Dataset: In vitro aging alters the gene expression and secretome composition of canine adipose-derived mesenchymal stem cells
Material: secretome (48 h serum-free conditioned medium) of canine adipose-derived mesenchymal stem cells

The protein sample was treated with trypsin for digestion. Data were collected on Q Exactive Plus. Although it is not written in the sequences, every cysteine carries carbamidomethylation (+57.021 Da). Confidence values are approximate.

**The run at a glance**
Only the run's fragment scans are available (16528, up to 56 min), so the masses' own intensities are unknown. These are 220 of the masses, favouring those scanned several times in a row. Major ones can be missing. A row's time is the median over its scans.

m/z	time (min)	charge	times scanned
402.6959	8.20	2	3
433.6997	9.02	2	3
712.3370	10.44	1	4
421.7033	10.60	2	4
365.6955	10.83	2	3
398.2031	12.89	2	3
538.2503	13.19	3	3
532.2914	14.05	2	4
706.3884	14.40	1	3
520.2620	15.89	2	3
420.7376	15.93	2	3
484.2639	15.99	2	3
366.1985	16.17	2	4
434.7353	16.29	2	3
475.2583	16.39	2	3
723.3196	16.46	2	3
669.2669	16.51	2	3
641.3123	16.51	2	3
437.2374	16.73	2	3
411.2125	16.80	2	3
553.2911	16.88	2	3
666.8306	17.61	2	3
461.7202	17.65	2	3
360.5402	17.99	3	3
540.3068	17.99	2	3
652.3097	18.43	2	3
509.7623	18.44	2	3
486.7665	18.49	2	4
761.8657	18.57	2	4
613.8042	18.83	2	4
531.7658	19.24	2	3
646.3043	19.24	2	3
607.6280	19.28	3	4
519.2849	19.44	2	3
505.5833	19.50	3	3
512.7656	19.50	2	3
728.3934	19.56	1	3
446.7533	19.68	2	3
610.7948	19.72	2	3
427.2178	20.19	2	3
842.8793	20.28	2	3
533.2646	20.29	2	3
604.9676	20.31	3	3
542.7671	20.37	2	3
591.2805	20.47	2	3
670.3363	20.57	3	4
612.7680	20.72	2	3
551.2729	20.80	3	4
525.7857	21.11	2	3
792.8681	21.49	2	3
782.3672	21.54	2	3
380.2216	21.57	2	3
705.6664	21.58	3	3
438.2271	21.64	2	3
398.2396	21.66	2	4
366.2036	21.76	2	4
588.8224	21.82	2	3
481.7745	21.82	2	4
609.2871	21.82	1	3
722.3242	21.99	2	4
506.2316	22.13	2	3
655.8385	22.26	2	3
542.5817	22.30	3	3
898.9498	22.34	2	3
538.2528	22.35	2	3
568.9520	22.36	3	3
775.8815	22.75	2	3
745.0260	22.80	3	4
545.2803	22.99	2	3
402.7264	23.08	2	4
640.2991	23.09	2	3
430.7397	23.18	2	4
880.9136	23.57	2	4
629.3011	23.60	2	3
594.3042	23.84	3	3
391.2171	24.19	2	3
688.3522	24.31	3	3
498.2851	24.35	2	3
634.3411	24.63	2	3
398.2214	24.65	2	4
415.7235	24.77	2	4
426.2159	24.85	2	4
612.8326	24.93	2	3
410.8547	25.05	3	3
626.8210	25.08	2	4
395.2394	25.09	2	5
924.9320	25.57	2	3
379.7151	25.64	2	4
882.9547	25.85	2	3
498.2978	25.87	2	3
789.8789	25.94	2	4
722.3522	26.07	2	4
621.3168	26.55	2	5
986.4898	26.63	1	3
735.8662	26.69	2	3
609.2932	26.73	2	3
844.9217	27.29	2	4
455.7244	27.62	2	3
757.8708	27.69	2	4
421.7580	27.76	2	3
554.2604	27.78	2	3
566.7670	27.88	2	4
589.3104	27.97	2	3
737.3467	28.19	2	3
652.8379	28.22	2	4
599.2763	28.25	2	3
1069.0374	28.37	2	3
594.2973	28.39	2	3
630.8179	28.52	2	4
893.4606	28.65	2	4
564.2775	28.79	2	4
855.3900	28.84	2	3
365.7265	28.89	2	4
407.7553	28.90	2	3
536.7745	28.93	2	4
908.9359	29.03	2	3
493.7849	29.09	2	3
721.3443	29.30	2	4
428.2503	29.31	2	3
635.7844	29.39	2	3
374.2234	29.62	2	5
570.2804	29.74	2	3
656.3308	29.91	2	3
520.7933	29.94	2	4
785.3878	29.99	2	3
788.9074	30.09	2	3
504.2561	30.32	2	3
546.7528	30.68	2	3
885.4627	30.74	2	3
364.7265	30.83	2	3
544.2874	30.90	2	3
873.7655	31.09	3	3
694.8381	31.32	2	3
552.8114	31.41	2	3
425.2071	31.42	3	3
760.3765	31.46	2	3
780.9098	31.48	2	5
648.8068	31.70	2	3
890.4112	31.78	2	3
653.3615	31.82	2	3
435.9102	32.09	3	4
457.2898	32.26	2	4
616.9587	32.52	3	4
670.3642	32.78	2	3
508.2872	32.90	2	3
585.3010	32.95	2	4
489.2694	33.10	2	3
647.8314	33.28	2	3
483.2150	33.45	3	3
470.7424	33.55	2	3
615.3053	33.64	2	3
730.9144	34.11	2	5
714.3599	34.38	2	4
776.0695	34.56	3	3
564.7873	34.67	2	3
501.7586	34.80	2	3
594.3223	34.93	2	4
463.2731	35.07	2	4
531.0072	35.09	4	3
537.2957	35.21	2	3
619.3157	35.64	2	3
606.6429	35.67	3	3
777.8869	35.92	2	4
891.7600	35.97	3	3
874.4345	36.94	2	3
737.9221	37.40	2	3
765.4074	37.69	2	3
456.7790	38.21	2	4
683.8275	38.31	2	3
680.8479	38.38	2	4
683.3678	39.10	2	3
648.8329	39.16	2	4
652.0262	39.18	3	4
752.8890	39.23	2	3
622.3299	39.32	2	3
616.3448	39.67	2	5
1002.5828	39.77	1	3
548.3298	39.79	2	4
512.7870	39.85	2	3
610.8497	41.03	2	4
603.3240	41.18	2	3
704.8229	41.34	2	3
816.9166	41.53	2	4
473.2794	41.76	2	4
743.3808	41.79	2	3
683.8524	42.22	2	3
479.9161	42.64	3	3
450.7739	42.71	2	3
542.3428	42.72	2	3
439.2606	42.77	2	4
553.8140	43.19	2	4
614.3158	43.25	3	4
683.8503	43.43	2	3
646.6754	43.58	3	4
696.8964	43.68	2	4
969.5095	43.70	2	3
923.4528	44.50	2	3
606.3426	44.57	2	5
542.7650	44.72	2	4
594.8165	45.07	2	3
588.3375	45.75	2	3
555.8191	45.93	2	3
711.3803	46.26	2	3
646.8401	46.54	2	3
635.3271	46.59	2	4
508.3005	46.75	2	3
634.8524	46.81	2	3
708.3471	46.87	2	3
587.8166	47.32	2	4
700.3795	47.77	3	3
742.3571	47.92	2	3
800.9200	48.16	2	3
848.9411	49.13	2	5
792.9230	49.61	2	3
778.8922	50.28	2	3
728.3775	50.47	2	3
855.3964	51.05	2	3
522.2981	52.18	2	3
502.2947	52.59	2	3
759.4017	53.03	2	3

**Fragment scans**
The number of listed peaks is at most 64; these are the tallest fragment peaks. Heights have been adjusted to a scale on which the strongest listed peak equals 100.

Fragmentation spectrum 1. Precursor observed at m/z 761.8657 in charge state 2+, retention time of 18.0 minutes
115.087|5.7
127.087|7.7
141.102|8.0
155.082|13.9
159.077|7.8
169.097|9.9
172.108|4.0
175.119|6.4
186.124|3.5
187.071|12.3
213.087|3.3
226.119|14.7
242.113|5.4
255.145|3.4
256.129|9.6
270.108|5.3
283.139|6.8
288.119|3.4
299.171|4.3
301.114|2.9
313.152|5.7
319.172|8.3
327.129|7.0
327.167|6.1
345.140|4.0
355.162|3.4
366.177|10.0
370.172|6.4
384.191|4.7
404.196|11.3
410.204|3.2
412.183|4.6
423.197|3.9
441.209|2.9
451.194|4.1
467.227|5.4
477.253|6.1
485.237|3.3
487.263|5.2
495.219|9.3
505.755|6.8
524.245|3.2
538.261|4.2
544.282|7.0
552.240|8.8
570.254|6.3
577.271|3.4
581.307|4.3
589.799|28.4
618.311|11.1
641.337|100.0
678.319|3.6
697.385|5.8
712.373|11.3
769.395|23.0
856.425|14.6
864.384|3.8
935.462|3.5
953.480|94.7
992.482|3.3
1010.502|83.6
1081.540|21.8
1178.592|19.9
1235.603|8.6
Explained peaks: 175.119 = y(1), 319.172 = y(3), 487.263 = y(5), 544.282 = y(6), 641.337 = y(7), 712.373 = y(8), 769.395 = y(9), 856.425 = y(10), 953.480 = y(11), 1010.502 = y(12), 505.755 = y(12) 2+, 1081.540 = y(13), 1178.592 = y(14), 589.799 = y(14) 2+, 1235.603 = y(15), 618.311 = y(15) 2+, 187.071 = b(2), 288.119 = b(3), 345.140 = b(4), 570.254 = b(7), 935.462 = y(11)-H2O, 992.482 = y(12)-H2O, 270.108 = b(3)-H2O, 327.129 = b(4)-H2O, 495.219 = b(6)-H2O, 552.240 = b(7)-H2O, 864.384 = b(11)-H2O, 159.077 = a(2), 127.087 = internal GP-CO, 141.102 = internal PA-CO, 155.082 = internal GP, 169.097 = internal PA, 226.119 = internal GPA, 242.113 = internal GPS, 256.129 = internal TGP, 283.139 = internal GPAG, 313.152 = internal AGPS, 327.167 = internal TGPA, 410.204 = internal PAGPS, 467.227 = internal PAGPSG
Candidate: GETGPAGPSGAPGPAGSR (confidence 0.99)
From: Collagen type III alpha 1 chain (COL3A1, A0A8C0MYN9)

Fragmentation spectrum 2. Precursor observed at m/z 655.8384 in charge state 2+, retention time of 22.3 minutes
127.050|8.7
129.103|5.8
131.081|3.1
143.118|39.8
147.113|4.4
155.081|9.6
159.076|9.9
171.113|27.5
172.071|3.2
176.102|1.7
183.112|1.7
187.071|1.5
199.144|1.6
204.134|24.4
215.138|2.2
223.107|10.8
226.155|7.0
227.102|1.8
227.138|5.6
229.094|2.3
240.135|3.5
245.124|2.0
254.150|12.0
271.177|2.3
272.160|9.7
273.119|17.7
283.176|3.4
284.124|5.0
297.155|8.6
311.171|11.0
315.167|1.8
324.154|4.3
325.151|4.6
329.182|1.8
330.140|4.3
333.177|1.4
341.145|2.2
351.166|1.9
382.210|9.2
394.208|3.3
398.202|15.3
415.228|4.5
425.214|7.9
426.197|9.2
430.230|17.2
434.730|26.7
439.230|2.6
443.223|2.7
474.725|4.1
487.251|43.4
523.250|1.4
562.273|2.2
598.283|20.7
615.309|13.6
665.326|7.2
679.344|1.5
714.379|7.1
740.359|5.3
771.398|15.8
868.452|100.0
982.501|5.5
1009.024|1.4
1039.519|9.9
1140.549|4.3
Explained peaks: 147.113 = y(1), 204.134 = y(2), 333.177 = y(3), 430.230 = y(4), 487.251 = y(5), 615.309 = y(6), 714.379 = y(7), 771.398 = y(8), 868.452 = y(9), 434.730 = y(9) 2+, 982.501 = y(10), 1039.519 = y(11), 171.113 = b(2), 272.160 = b(3), 329.182 = b(4), 443.223 = b(5), 129.103 = y(1)-H2O, 315.167 = y(3)-H2O, 598.283 = y(6)-NH3, 562.273 = y(12)-NH3 2+, 254.150 = b(3)-H2O, 311.171 = b(4)-H2O, 425.214 = b(5)-H2O, 426.197 = b(5)-NH3, 523.250 = b(6)-NH3, 679.344 = b(8)-NH3, 143.118 = a(2), 415.228 = a(5), 131.081 = internal TG-CO, 155.081 = internal PG, 159.076 = internal TG, 172.071 = internal GN, 187.071 = internal EG, 215.138 = internal LT, 227.102 = internal PE, 273.119 = internal TGN, 284.124 = internal GPE, 341.145 = internal GPEG, 382.210 = internal PGVQ, 439.230 = internal PGVQG
Candidate: GLTGNPGVQGPEGK (confidence 0.99)
From: Collagen type V alpha 2 chain (COL5A2, A0A8C0N620)

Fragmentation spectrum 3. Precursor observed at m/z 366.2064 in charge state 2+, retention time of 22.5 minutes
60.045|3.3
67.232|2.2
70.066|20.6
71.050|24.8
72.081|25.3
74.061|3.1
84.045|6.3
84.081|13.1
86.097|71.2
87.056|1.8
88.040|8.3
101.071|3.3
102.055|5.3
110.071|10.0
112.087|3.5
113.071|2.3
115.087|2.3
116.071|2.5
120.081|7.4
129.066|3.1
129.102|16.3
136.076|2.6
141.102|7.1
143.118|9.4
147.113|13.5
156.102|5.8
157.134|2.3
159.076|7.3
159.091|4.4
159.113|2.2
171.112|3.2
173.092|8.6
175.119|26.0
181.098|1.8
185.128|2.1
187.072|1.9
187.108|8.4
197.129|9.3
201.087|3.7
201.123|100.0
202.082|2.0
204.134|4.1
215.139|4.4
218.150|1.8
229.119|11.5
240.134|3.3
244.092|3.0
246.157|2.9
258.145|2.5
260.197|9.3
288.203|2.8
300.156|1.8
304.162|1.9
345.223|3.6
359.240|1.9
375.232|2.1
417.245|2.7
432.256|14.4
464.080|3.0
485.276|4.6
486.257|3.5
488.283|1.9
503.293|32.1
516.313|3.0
Explained peaks: 175.119 = y(1), 246.157 = y(2), 345.223 = y(3), 432.256 = y(4), 503.293 = y(5), 229.119 = b(2), 300.156 = b(3), 486.257 = b(5), 88.040 = a(1), 201.123 = a(2), 143.118 = internal VA-CO, 157.134 = internal LA-CO, 159.076 = internal AS, 159.113 = internal SV-CO, 171.112 = internal VA, 185.128 = internal LA, 187.108 = internal SV, 240.134 = internal ASV-H2O, 258.145 = internal ASV, 60.045 = imm(S), 72.081 = imm(V), 86.097 = imm(L/I), 112.087 = imm(R-NH3)
Candidate: DLASVAR (confidence 0.90)
From: Thrombospondin-1 (THBS1, A0A8I3PPU8)

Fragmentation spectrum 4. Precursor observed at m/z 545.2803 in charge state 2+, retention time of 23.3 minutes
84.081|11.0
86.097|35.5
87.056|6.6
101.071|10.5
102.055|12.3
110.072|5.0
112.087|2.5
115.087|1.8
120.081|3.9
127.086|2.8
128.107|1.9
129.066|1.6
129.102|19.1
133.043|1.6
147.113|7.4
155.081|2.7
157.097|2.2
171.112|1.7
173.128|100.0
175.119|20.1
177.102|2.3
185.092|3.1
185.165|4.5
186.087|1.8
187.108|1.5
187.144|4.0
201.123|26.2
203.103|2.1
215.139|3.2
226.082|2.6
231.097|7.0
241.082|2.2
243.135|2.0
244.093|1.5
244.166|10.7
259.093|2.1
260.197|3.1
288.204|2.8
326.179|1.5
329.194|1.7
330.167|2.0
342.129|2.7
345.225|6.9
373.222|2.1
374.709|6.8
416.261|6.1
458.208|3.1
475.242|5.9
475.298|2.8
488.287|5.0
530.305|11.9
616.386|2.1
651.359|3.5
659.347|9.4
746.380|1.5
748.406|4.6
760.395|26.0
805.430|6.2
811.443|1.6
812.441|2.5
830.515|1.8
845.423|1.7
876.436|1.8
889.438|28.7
Explained peaks: 175.119 = y(1), 288.204 = y(2), 345.225 = y(3), 416.261 = y(4), 530.305 = y(5), 659.347 = y(6), 760.395 = y(7), 889.438 = y(8), 201.123 = b(2), 330.167 = b(3), 173.128 = a(2), 101.071 = internal AG-CO, 129.066 = internal AG, 171.112 = internal GL, 186.087 = internal NA, 203.103 = internal ET-CO, 215.139 = internal LE-CO, 226.082 = internal EN-H2O, 231.097 = internal ET, 243.135 = internal LE, 244.093 = internal EN, 86.097 = imm(L/I), 87.056 = imm(N), 102.055 = imm(E), 112.087 = imm(R-NH3)
Candidate: SLETENAGLR (confidence 0.99)
From: Prelamin-A/C (LMNA, A0A8C0TCD0)

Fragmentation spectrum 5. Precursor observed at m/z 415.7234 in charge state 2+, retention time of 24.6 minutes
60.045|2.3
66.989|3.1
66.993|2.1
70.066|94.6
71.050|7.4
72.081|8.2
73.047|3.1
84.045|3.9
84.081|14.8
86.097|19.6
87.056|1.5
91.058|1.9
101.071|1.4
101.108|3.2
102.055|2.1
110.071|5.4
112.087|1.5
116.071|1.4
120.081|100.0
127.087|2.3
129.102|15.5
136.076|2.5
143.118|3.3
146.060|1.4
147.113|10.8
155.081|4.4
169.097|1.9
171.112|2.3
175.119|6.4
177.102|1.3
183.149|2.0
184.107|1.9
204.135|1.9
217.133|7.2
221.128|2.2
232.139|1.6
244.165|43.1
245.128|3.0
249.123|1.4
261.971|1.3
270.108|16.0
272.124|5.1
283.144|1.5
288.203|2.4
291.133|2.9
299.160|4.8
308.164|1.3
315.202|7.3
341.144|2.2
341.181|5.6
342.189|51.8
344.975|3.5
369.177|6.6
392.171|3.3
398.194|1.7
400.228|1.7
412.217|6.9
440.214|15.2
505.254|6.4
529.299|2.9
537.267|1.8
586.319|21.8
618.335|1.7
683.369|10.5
Explained peaks: 147.113 = y(1), 244.165 = y(2), 315.202 = y(3), 529.299 = y(5), 586.319 = y(6), 683.369 = y(7), 342.189 = y(7) 2+, 245.128 = b(2), 129.102 = y(1)-H2O, 217.133 = a(2), 127.087 = internal PG-CO, 143.118 = internal VA-CO, 155.081 = internal PG, 169.097 = internal AP, 171.112 = internal VA, 270.108 = internal PGD, 272.124 = internal GDV, 369.177 = internal PGDV, 440.214 = internal PGDVA, 537.267 = internal PGDVAP, 70.066 = imm(P), 72.081 = imm(V), 84.081 = imm(K-NH3), 101.108 = imm(K), 120.081 = imm(F)
Candidate: FPGDVAPK (confidence 0.99)
From: 72 kDa type IV collagenase (A0A8C0S3U9)

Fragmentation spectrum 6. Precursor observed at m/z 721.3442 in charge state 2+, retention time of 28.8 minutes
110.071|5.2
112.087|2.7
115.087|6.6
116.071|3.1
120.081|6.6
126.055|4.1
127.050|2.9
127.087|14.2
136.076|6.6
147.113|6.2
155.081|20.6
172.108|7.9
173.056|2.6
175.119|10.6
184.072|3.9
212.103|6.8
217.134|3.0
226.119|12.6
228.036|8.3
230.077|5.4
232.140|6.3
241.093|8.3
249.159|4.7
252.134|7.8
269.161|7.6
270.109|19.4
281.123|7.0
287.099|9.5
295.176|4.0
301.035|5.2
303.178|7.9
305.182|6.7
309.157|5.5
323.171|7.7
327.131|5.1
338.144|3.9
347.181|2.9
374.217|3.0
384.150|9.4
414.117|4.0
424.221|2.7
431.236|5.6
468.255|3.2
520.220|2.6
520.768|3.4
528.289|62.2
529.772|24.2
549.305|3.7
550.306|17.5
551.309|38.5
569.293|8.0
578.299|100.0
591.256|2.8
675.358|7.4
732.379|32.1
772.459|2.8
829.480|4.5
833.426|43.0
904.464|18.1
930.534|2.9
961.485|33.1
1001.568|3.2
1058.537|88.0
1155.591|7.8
Explained peaks: 175.119 = y(1), 232.140 = y(2), 303.178 = y(3), 374.217 = y(4), 431.236 = y(5), 528.289 = y(6), 675.358 = y(7), 732.379 = y(8), 833.426 = y(9), 904.464 = y(10), 961.485 = y(11), 1058.537 = y(12), 529.772 = y(12) 2+, 1155.591 = y(13), 578.299 = y(13) 2+, 173.056 = b(2), 230.077 = b(3), 287.099 = b(4), 384.150 = b(5), 520.768 = y(12)-H2O 2+, 569.293 = y(13)-H2O 2+, 520.220 = b(7)-H2O, 591.256 = b(8)-H2O, 127.087 = internal GP-CO, 155.081 = internal GP, 212.103 = internal GGP, 226.119 = internal PGA, 252.134 = internal GPP, 309.157 = internal GGPP, 323.171 = internal PPGA, 327.131 = internal DGGP, 424.221 = internal PPGAT, 112.087 = imm(R-NH3), 120.081 = imm(F)
Candidate: GDGGPPGATGFPGAAGR (confidence 0.99)
From: Collagen alpha-2(I) chain (COL1A2, O46392)

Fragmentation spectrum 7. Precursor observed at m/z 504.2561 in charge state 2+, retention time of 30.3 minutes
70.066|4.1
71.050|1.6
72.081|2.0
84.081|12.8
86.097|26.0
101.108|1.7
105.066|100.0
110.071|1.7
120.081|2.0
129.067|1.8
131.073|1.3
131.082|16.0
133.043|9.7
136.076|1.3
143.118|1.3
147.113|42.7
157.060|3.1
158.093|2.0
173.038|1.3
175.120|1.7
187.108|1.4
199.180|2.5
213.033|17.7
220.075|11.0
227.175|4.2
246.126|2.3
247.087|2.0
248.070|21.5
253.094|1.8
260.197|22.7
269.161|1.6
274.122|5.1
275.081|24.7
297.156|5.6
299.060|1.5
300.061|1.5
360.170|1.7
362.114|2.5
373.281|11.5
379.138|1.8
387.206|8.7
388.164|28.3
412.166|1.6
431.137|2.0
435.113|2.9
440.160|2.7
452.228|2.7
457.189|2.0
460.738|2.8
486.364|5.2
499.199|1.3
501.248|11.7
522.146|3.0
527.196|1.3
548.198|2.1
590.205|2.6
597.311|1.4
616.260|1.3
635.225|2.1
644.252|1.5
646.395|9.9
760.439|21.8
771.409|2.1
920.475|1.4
Explained peaks: 147.113 = y(1), 260.197 = y(2), 373.281 = y(3), 486.364 = y(4), 646.395 = y(5), 760.439 = y(6), 920.475 = y(7), 460.738 = y(7) 2+, 248.070 = b(2), 362.114 = b(3), 522.146 = b(4), 635.225 = b(5), 452.228 = y(7)-NH3 2+, 220.075 = a(2), 387.206 = internal CLL, 388.164 = internal NCL, 435.113 = internal CNC, 501.248 = internal NCLL, 548.198 = internal CNCL, 84.081 = imm(K-NH3), 86.097 = imm(L/I), 101.108 = imm(K), 133.043 = imm(C(cam))
Candidate: SCNCLLLK (confidence 0.99)
From: phosphopyruvate hydratase (ENO1, A0A8P0PFC0)

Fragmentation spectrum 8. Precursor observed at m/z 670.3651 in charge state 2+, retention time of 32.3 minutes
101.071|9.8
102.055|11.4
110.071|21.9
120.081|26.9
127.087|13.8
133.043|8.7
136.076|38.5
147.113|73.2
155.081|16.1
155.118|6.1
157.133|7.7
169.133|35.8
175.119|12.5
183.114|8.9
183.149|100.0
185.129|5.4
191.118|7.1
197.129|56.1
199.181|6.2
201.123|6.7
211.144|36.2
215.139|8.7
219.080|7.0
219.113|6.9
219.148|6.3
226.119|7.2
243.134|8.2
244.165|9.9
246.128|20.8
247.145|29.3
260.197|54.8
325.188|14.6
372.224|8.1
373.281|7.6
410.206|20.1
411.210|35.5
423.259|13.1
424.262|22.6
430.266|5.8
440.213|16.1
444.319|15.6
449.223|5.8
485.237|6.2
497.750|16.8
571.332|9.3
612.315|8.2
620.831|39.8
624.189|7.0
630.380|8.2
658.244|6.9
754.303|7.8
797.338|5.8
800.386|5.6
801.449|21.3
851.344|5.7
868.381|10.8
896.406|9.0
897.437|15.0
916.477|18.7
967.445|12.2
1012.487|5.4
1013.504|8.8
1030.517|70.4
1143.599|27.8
Explained peaks: 147.113 = y(1), 260.197 = y(2), 373.281 = y(3), 444.319 = y(4), 630.380 = y(6), 801.449 = y(8), 916.477 = y(9), 1030.517 = y(10), 1143.599 = y(11), 620.831 = y(12) 2+, 197.129 = b(2), 896.406 = b(9), 967.445 = b(10), 612.315 = y(12)-NH3 2+, 169.133 = a(2), 157.133 = internal AI-CO, 183.149 = internal PI-CO, 185.129 = internal AI, 211.144 = internal PI, 325.188 = internal PIN, 440.213 = internal PIND, 102.055 = imm(E)
Candidate: VPINDGNGEAILK (confidence 0.99)
From: Complement C3 (C3, Q2UVX4, Bos taurus), a common contaminant

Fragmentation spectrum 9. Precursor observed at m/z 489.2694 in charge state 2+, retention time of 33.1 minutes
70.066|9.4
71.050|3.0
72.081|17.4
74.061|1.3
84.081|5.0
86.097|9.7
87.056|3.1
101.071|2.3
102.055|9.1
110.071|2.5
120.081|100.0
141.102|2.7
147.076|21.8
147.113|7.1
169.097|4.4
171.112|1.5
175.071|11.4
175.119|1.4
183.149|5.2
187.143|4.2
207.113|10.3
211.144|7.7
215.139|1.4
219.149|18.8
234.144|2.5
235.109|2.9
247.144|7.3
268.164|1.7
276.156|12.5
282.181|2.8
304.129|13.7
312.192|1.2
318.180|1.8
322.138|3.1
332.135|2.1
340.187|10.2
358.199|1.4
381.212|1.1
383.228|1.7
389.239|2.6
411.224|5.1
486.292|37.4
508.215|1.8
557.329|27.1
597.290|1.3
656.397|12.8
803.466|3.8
Explained peaks: 147.113 = y(1), 276.156 = y(2), 389.239 = y(3), 486.292 = y(4), 557.329 = y(5), 656.397 = y(6), 803.466 = y(7), 175.071 = b(2), 322.138 = b(3), 304.129 = b(3)-H2O, 147.076 = a(2), 141.102 = internal AP-CO, 169.097 = internal AP, 171.112 = internal VA, 183.149 = internal PL-CO, 207.113 = internal SF-CO, 211.144 = internal PL, 219.149 = internal FV-CO, 235.109 = internal SF, 247.144 = internal FV, 268.164 = internal VAP, 282.181 = internal APL, 318.180 = internal FVA, 340.187 = internal PLE, 411.224 = internal APLE, 70.066 = imm(P), 72.081 = imm(V), 84.081 = imm(K-NH3), 86.097 = imm(L/I), 102.055 = imm(E), 120.081 = imm(F)
Candidate: SSFVAPLEK (confidence 0.99)
From: Serpin family F member 1 (SERPINF1, A0A8C0PWC9)

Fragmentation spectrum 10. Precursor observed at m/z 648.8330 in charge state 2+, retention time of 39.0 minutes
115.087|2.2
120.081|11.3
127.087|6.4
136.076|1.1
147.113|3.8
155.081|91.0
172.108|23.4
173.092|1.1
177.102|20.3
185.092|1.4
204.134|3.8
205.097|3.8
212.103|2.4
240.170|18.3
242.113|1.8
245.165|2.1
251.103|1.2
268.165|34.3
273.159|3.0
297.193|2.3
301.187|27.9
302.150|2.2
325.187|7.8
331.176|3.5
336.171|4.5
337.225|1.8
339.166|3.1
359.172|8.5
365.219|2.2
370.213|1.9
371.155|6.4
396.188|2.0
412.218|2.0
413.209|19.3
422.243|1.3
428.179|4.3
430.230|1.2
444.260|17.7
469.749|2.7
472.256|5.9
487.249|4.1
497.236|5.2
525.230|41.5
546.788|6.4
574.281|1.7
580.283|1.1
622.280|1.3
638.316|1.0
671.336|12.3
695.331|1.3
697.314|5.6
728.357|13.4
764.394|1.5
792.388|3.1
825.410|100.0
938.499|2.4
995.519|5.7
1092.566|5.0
Explained peaks: 147.113 = y(1), 204.134 = y(2), 301.187 = y(3), 430.230 = y(4), 487.249 = y(5), 574.281 = y(6), 671.336 = y(7), 336.171 = y(7) 2+, 728.357 = y(8), 825.410 = y(9), 413.209 = y(9) 2+, 938.499 = y(10), 469.749 = y(10) 2+, 995.519 = y(11), 1092.566 = y(12), 546.788 = y(12) 2+, 205.097 = b(2), 302.150 = b(3), 359.172 = b(4), 472.256 = b(5), 412.218 = y(4)-H2O, 177.102 = a(2), 331.176 = a(4), 444.260 = a(5), 127.087 = internal PG-CO, 155.081 = internal PG, 185.092 = internal PS, 242.113 = internal GPS, 268.165 = internal PGL, 325.187 = internal GLPG, 339.166 = internal PGPS, 365.219 = internal PGLP, 371.155 = internal PSGE, 396.188 = internal PGPSG, 422.243 = internal PGLPG, 525.230 = internal PGPSGE, 120.081 = imm(F)
Candidate: GFPGLPGPSGEPGK (confidence 0.99)
From: Collagen alpha-1(I) chain (COL1A1, Q9XSJ7)

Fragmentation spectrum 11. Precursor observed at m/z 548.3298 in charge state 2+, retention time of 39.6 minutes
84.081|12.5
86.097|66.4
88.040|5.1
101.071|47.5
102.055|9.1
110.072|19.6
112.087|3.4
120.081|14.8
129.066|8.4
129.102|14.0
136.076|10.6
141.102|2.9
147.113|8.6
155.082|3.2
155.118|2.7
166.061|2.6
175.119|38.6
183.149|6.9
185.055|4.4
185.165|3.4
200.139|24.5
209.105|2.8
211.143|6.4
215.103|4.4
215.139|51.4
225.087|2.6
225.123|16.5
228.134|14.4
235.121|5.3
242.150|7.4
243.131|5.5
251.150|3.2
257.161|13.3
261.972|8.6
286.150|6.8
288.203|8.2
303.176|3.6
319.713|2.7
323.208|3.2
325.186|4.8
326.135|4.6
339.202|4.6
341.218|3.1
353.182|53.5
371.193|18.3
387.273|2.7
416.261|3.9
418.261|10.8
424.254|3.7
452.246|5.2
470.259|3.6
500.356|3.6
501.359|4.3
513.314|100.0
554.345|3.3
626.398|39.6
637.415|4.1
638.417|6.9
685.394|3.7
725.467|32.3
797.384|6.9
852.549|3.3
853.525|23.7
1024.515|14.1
Explained peaks: 175.119 = y(1), 303.176 = y(2), 416.261 = y(3), 513.314 = y(4), 257.161 = y(4) 2+, 626.398 = y(5), 725.467 = y(6), 853.525 = y(7), 243.131 = b(2), 371.193 = b(3), 470.259 = b(4), 286.150 = y(2)-NH3, 225.123 = b(2)-H2O, 353.182 = b(3)-H2O, 452.246 = b(4)-H2O, 102.055 = a(1), 215.139 = a(2), 183.149 = internal IP-CO, 200.139 = internal QV-CO, 211.143 = internal IP, 228.134 = internal QV, 242.150 = internal IQ, 339.202 = internal PLQ, 341.218 = internal IQV, 86.097 = imm(L/I), 101.071 = imm(Q), 112.087 = imm(R-NH3)
Candidate: EIQVIPLQR (confidence 0.99)
From: Inositol monophosphatase 1 (A0A8C0TBI6)

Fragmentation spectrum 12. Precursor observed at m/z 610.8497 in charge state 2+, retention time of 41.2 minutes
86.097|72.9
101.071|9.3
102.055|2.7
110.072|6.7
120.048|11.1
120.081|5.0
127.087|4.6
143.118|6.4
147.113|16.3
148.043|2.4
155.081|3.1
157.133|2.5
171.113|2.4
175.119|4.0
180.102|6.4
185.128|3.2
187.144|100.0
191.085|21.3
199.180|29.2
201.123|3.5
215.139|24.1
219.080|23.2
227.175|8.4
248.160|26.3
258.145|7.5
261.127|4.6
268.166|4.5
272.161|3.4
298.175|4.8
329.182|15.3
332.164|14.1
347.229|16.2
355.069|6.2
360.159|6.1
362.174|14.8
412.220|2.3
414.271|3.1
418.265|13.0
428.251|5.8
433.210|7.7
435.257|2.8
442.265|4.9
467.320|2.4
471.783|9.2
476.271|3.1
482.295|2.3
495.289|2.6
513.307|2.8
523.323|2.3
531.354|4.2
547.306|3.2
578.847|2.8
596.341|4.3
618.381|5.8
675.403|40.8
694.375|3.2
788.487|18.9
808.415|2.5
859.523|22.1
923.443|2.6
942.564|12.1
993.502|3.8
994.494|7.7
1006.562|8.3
Explained peaks: 147.113 = y(1), 248.160 = y(2), 347.229 = y(3), 418.265 = y(4), 531.354 = y(5), 618.381 = y(6), 675.403 = y(7), 788.487 = y(8), 859.523 = y(9), 1006.562 = y(10), 215.139 = b(2), 362.174 = b(3), 433.210 = b(4), 942.564 = y(10)-CH4SO, 298.175 = b(3)-CH4SO, 482.295 = b(5)-CH4SO, 187.144 = a(2), 578.847 = precursor-CH4SO 2+, 143.118 = internal LG-CO, 157.133 = internal AL-CO, 171.113 = internal LG, 185.128 = internal AL, 191.085 = internal M(ox)A-CO, 201.123 = internal SL, 219.080 = internal M(ox)A, 258.145 = internal LGS, 261.127 = internal LM(ox), 272.161 = internal SLA, 329.182 = internal ALGS, 332.164 = internal LM(ox)A, 86.097 = imm(L/I)
Candidate: TLM(ox)ALGSLAVTK (confidence 0.99)
From: Transgelin (TAGLN, A0A8C0RDD6)

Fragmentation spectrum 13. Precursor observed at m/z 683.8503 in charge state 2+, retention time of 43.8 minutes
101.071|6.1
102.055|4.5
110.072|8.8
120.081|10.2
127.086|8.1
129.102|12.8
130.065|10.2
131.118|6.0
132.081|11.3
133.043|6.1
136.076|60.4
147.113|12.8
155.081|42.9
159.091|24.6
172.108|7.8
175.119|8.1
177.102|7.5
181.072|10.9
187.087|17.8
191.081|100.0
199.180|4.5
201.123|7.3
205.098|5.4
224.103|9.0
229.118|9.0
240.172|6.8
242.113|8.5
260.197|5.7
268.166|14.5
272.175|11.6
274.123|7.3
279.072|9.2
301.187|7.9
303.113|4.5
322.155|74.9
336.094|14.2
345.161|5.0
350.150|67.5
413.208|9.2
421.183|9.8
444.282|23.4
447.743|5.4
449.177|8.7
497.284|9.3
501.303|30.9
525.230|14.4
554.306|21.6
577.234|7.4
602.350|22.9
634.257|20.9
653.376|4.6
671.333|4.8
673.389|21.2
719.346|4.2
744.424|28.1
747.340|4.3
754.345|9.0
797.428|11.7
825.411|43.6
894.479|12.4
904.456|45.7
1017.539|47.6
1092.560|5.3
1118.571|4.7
Explained peaks: 147.113 = y(1), 260.197 = y(2), 444.282 = y(4), 501.303 = y(5), 602.350 = y(6), 673.389 = y(7), 744.424 = y(8), 904.456 = y(9), 1017.539 = y(10), 350.150 = b(2), 129.102 = y(1)-H2O, 322.155 = a(2), 127.086 = internal GP-CO, 155.081 = internal GP, 201.123 = internal SI, 224.103 = internal GPS-H2O, 242.113 = internal GPS, 274.123 = internal LC, 303.113 = internal CAA, 345.161 = internal LCA, 133.043 = imm(C(cam)), 136.076 = imm(Y), 159.091 = imm(W)
Candidate: YWLCAATGPSIK (confidence 0.90)
From: Small ribosomal subunit protein RACK1 (A0A8C0S2L9)

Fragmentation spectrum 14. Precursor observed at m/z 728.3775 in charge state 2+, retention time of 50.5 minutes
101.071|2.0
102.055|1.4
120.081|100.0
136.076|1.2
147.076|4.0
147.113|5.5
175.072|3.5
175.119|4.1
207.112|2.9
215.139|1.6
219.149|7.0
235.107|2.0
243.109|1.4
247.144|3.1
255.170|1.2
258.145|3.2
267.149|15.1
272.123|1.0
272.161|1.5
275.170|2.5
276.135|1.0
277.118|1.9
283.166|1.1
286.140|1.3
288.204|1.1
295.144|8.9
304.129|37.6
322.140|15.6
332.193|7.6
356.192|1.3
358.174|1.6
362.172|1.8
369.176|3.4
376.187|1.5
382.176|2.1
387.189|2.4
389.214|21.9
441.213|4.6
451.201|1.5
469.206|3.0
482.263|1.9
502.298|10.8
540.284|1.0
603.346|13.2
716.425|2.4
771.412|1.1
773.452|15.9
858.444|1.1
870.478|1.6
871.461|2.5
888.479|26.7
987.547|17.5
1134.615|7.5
Explained peaks: 147.113 = y(1), 275.170 = y(2), 332.193 = y(3), 389.214 = y(4), 502.298 = y(5), 603.346 = y(6), 716.425 = y(7), 773.452 = y(8), 888.479 = y(9), 987.547 = y(10), 1134.615 = y(11), 175.072 = b(2), 322.140 = b(3), 469.206 = b(4), 258.145 = y(2)-NH3, 304.129 = b(3)-H2O, 451.201 = b(4)-H2O, 147.076 = a(2), 441.213 = a(4), 207.112 = internal SF-CO, 215.139 = internal LT, 219.149 = internal FV-CO, 235.107 = internal SF, 243.109 = internal GGQ, 247.144 = internal FV, 267.149 = internal FF-CO, 272.123 = internal VN(deam)G, 272.161 = internal GLT, 286.140 = internal N(deam)GL, 295.144 = internal FF, 356.192 = internal LGGQ, 362.172 = internal FVN(deam), 382.176 = internal SFF, 387.189 = internal N(deam)GLT, 101.071 = imm(Q), 120.081 = imm(F)
Candidate: SSFFVN(deam)GLTLGGQK (confidence 0.99)
From: Profilin (PFN1, A0A8C0PGH0)

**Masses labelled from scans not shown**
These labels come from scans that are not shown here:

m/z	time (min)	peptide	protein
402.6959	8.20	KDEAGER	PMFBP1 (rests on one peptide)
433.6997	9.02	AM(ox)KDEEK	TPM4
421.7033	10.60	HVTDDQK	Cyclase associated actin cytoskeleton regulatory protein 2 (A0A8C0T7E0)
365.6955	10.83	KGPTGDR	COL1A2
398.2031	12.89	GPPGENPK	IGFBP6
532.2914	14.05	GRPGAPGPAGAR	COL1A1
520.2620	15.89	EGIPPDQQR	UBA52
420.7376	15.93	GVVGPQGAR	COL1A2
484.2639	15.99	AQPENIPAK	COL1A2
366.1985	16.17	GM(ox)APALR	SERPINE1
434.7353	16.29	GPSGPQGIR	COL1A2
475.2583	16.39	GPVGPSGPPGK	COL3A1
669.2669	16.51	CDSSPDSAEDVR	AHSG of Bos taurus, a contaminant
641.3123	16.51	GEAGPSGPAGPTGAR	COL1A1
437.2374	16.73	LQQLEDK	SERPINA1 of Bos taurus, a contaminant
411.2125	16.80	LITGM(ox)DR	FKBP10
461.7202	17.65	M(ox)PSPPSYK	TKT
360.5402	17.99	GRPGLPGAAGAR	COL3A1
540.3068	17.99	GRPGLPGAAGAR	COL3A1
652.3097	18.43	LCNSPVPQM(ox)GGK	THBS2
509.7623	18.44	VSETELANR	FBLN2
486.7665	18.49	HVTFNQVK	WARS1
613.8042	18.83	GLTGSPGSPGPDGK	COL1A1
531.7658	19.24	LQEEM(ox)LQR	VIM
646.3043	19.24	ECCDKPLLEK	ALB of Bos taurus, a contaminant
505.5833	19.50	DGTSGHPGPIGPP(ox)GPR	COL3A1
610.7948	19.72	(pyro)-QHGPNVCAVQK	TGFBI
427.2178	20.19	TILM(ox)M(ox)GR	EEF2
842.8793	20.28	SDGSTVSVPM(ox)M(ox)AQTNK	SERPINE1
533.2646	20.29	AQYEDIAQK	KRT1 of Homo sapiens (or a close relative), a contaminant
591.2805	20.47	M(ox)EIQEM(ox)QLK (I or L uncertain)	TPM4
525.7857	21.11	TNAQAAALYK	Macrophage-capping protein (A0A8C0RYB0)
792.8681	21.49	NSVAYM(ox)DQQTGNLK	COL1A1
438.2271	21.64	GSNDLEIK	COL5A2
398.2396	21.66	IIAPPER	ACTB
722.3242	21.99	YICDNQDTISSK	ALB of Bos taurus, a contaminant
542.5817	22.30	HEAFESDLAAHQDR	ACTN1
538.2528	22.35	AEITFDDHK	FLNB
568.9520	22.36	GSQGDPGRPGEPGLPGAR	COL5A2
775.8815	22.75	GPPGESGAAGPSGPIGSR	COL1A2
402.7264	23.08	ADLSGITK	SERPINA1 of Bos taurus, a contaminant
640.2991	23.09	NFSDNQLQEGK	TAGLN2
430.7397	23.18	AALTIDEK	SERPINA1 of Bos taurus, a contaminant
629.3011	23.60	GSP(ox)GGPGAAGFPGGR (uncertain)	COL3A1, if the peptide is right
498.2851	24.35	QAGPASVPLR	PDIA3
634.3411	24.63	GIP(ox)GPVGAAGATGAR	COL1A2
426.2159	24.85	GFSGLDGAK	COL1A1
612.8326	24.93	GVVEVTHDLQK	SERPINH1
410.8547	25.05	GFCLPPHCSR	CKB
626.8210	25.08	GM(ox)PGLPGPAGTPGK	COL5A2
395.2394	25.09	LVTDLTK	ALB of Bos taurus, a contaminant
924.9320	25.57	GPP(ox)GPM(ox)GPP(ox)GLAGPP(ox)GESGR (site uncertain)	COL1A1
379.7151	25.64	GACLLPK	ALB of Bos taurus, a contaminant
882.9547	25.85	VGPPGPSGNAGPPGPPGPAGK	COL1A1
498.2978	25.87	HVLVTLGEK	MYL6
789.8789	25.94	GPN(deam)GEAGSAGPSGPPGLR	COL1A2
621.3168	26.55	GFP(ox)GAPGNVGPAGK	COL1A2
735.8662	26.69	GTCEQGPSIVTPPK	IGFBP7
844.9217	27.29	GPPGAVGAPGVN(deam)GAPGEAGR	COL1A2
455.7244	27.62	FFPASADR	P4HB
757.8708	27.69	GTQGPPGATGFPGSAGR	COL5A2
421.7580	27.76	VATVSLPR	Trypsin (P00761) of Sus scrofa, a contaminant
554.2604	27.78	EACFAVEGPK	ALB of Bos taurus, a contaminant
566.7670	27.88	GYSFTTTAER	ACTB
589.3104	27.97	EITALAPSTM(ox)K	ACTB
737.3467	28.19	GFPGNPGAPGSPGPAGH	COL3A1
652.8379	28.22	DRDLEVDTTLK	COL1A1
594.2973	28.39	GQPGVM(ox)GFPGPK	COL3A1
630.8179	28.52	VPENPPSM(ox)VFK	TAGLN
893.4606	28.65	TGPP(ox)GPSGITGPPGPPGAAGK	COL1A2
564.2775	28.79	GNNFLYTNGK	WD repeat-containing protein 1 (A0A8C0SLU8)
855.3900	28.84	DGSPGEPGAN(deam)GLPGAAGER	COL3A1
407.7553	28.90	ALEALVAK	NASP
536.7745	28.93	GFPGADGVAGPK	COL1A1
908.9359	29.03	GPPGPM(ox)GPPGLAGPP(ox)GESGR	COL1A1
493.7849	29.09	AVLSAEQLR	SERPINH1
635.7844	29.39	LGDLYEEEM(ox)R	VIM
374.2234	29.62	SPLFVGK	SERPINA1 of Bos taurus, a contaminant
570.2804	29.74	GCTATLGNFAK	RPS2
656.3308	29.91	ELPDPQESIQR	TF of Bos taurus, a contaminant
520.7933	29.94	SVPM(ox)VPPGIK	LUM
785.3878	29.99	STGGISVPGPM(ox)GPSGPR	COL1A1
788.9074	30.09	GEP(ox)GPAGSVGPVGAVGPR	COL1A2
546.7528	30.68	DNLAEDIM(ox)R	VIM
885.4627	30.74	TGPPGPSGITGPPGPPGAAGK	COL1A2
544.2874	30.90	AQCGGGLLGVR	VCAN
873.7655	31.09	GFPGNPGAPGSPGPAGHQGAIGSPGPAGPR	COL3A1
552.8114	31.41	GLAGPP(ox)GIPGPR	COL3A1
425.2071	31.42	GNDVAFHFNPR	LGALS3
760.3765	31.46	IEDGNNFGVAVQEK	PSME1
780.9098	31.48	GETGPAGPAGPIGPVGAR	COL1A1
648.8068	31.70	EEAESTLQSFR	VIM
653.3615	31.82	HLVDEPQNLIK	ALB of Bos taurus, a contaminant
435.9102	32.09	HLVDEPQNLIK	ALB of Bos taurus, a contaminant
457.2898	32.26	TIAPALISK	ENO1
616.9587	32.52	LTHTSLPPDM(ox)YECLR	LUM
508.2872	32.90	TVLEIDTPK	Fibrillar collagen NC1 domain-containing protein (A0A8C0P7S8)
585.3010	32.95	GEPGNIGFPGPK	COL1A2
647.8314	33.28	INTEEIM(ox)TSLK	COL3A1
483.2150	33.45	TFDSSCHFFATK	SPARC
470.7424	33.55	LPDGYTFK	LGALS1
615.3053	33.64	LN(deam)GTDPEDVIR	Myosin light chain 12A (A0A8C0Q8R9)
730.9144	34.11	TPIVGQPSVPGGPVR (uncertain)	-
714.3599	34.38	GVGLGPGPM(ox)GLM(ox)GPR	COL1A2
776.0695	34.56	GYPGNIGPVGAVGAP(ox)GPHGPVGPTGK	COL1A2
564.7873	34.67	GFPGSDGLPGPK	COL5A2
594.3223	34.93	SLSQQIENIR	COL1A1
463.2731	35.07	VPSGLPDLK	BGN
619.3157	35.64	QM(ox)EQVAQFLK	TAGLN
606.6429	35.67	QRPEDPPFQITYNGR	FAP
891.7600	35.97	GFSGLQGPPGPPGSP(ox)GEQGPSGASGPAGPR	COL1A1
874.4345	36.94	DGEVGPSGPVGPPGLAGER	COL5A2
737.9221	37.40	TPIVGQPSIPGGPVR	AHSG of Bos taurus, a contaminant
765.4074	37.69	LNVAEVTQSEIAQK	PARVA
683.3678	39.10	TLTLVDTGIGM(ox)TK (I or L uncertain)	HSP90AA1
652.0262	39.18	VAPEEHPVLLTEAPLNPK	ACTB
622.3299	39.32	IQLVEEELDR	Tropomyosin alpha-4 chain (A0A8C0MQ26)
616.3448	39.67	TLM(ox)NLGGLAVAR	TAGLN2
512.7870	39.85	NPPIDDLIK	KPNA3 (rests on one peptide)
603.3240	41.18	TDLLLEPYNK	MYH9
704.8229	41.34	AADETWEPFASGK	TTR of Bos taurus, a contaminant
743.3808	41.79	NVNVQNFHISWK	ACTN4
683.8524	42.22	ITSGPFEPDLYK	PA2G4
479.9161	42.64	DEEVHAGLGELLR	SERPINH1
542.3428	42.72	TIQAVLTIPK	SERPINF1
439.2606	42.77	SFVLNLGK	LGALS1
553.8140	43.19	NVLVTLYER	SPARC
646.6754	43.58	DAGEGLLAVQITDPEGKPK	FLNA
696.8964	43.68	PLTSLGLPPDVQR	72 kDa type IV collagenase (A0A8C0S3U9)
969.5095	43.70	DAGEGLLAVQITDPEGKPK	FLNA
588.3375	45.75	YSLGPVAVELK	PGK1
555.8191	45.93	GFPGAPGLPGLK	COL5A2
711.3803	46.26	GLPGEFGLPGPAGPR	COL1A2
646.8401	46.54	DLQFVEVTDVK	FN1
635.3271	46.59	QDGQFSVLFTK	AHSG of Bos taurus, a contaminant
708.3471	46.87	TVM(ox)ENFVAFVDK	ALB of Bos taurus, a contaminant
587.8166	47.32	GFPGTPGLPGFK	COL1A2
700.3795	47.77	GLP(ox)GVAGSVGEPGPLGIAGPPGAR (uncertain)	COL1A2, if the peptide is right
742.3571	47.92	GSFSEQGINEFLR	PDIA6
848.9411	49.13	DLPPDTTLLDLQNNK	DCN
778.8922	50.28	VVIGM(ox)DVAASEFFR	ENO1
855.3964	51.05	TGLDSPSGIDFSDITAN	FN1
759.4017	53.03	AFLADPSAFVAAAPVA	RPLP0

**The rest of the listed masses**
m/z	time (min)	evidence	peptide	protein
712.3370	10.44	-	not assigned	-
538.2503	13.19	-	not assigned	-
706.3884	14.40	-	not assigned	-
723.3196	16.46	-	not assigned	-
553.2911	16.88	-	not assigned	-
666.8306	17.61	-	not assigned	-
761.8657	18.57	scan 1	GETGPAGPSGAPGPAGSR	COL3A1
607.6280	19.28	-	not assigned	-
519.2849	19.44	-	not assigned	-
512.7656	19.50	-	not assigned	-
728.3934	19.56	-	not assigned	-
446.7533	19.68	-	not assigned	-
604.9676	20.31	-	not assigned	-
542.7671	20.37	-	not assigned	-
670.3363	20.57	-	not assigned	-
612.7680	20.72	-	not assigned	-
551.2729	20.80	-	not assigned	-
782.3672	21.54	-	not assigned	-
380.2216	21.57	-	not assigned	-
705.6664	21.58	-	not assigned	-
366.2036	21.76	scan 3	DLASVAR	THBS1
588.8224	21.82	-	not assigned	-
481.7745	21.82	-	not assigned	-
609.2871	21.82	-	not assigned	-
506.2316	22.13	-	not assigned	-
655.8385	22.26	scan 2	GLTGNPGVQGPEGK	COL5A2
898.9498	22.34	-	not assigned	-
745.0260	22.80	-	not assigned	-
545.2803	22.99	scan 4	SLETENAGLR	LMNA
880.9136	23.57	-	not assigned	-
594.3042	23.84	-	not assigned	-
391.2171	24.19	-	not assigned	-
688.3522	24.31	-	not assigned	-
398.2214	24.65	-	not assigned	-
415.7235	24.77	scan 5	FPGDVAPK	72 kDa type IV collagenase (A0A8C0S3U9)
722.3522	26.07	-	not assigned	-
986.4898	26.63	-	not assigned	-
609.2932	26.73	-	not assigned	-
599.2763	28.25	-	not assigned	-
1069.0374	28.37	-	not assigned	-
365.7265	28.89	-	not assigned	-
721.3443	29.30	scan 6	GDGGPPGATGFPGAAGR	COL1A2
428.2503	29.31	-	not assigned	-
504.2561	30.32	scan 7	SCNCLLLK	ENO1
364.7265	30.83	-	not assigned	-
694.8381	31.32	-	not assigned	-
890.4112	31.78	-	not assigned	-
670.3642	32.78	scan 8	VPINDGNGEAILK	C3 of Bos taurus, a contaminant
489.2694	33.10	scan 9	SSFVAPLEK	SERPINF1
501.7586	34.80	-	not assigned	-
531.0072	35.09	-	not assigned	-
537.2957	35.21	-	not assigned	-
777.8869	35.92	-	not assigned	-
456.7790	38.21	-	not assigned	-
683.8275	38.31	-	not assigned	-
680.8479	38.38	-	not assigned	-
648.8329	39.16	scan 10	GFPGLPGPSGEPGK	COL1A1
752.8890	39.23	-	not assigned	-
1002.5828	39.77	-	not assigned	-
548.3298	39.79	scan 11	EIQVIPLQR	Inositol monophosphatase 1 (A0A8C0TBI6)
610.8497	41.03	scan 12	TLM(ox)ALGSLAVTK	TAGLN
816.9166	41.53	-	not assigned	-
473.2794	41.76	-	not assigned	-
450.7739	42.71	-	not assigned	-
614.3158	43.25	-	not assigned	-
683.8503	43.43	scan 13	YWLCAATGPSIK	Small ribosomal subunit protein RACK1 (A0A8C0S2L9)
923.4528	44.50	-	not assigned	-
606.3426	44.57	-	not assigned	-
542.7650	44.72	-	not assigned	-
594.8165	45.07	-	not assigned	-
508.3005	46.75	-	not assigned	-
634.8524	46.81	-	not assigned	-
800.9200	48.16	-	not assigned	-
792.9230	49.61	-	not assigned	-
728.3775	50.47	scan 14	SSFFVN(deam)GLTLGGQK	PFN1
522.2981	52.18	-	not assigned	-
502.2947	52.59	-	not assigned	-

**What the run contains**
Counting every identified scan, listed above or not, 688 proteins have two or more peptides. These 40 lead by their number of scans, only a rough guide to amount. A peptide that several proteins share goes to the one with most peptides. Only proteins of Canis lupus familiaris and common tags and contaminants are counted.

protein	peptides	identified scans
Collagen alpha-2(I) chain (COL1A2, O46392)	88	260
Collagen alpha-1(I) chain (COL1A1, Q9XSJ7)	83	244
Filamin A (FLNA, A0A8C0TBZ3)	113	184
Collagen type III alpha 1 chain (COL3A1, A0A8C0MYN9)	67	168
Albumin (ALB, P02769, Bos taurus), a common contaminant	53	160
Filamin B (FLNB, A0A8C0PEU4)	93	143
Collagen type V alpha 2 chain (COL5A2, A0A8C0N620)	60	141
Fibronectin (FN1, Q28275)	62	103
Actinin alpha 1 (ACTN1, A0A8C0SG02)	51	87
Actin, cytoplasmic 1 (ACTB, O18840)	26	87
Plectin (PLEC, A0A8I3MZG2)	77	83
Basement membrane-specific heparan sulfate proteoglycan core protein (HSPG2, A0A8C0M575)	66	78
Alpha-2-macroglobulin (A2M, Q7SIH1, Bos taurus), a common contaminant	56	74
Vinculin (VCL, A0A8C0REK5)	51	74
Myosin-9 (MYH9, Q258K2)	55	68
Fibrillar collagen NC1 domain-containing protein (A0A8C0P7S8)	44	61
Alpha-2-HS-glycoprotein (AHSG, P12763, Bos taurus), a common contaminant	16	60
Vimentin (VIM, A0A8C0N8E3)	30	59
Talin 1 (TLN1, A0A8C0SER8)	56	57
Heat shock cognate 71 kDa protein (LOC119873859, A0A8C0SFV4)	31	57
Tenascin (TNC, A0A8I3NFV4)	46	55
Moesin (MSN, A0A8C0NFX2)	40	54
Prelamin-A/C (LMNA, A0A8C0TCD0)	37	54
Transgelin (TAGLN, A0A8C0RDD6)	18	53
Alpha-1-antiproteinase (SERPINA1, P34955, Bos taurus), a common contaminant	21	51
Elongation factor 2 (EEF2, A0A8C0MEW3)	34	50
Filamin C (FLNC, A0A8C0SKS1)	44	47
Actinin alpha 4 (ACTN4, A0A8C0N644)	31	47
phosphopyruvate hydratase (ENO1, A0A8P0PFC0)	21	47
SPARC (SPARC, A0A8I3MWF4)	13	47
Collagen alpha-1(XII) chain (COL12A1, A0A8I3NL35)	44	46
Fibrillin-1 (FBN1, A0A8C0T391)	39	44
Endoplasmic reticulum chaperone BIP (HSPA5, A0A8C0MIT4)	29	44
Collagen alpha-1(VI) chain (COL6A1, A0A8C0Z1U8)	28	44
Heat shock protein 90 alpha family class A member 1 (HSP90AA1, A0A8C0S0X3)	25	43
Serpin H1 (SERPINH1, A0A8P0TLV9)	22	42
Thrombospondin-1 (THBS1, A0A8I3PPU8)	35	41
AHNAK nucleoprotein (AHNAK, A0A8C0MJ24)	34	39
Tropomyosin alpha-4 chain (A0A8C0MQ26)	26	39
Thrombospondin-2 (THBS2, A0A8I3NB75)	25	39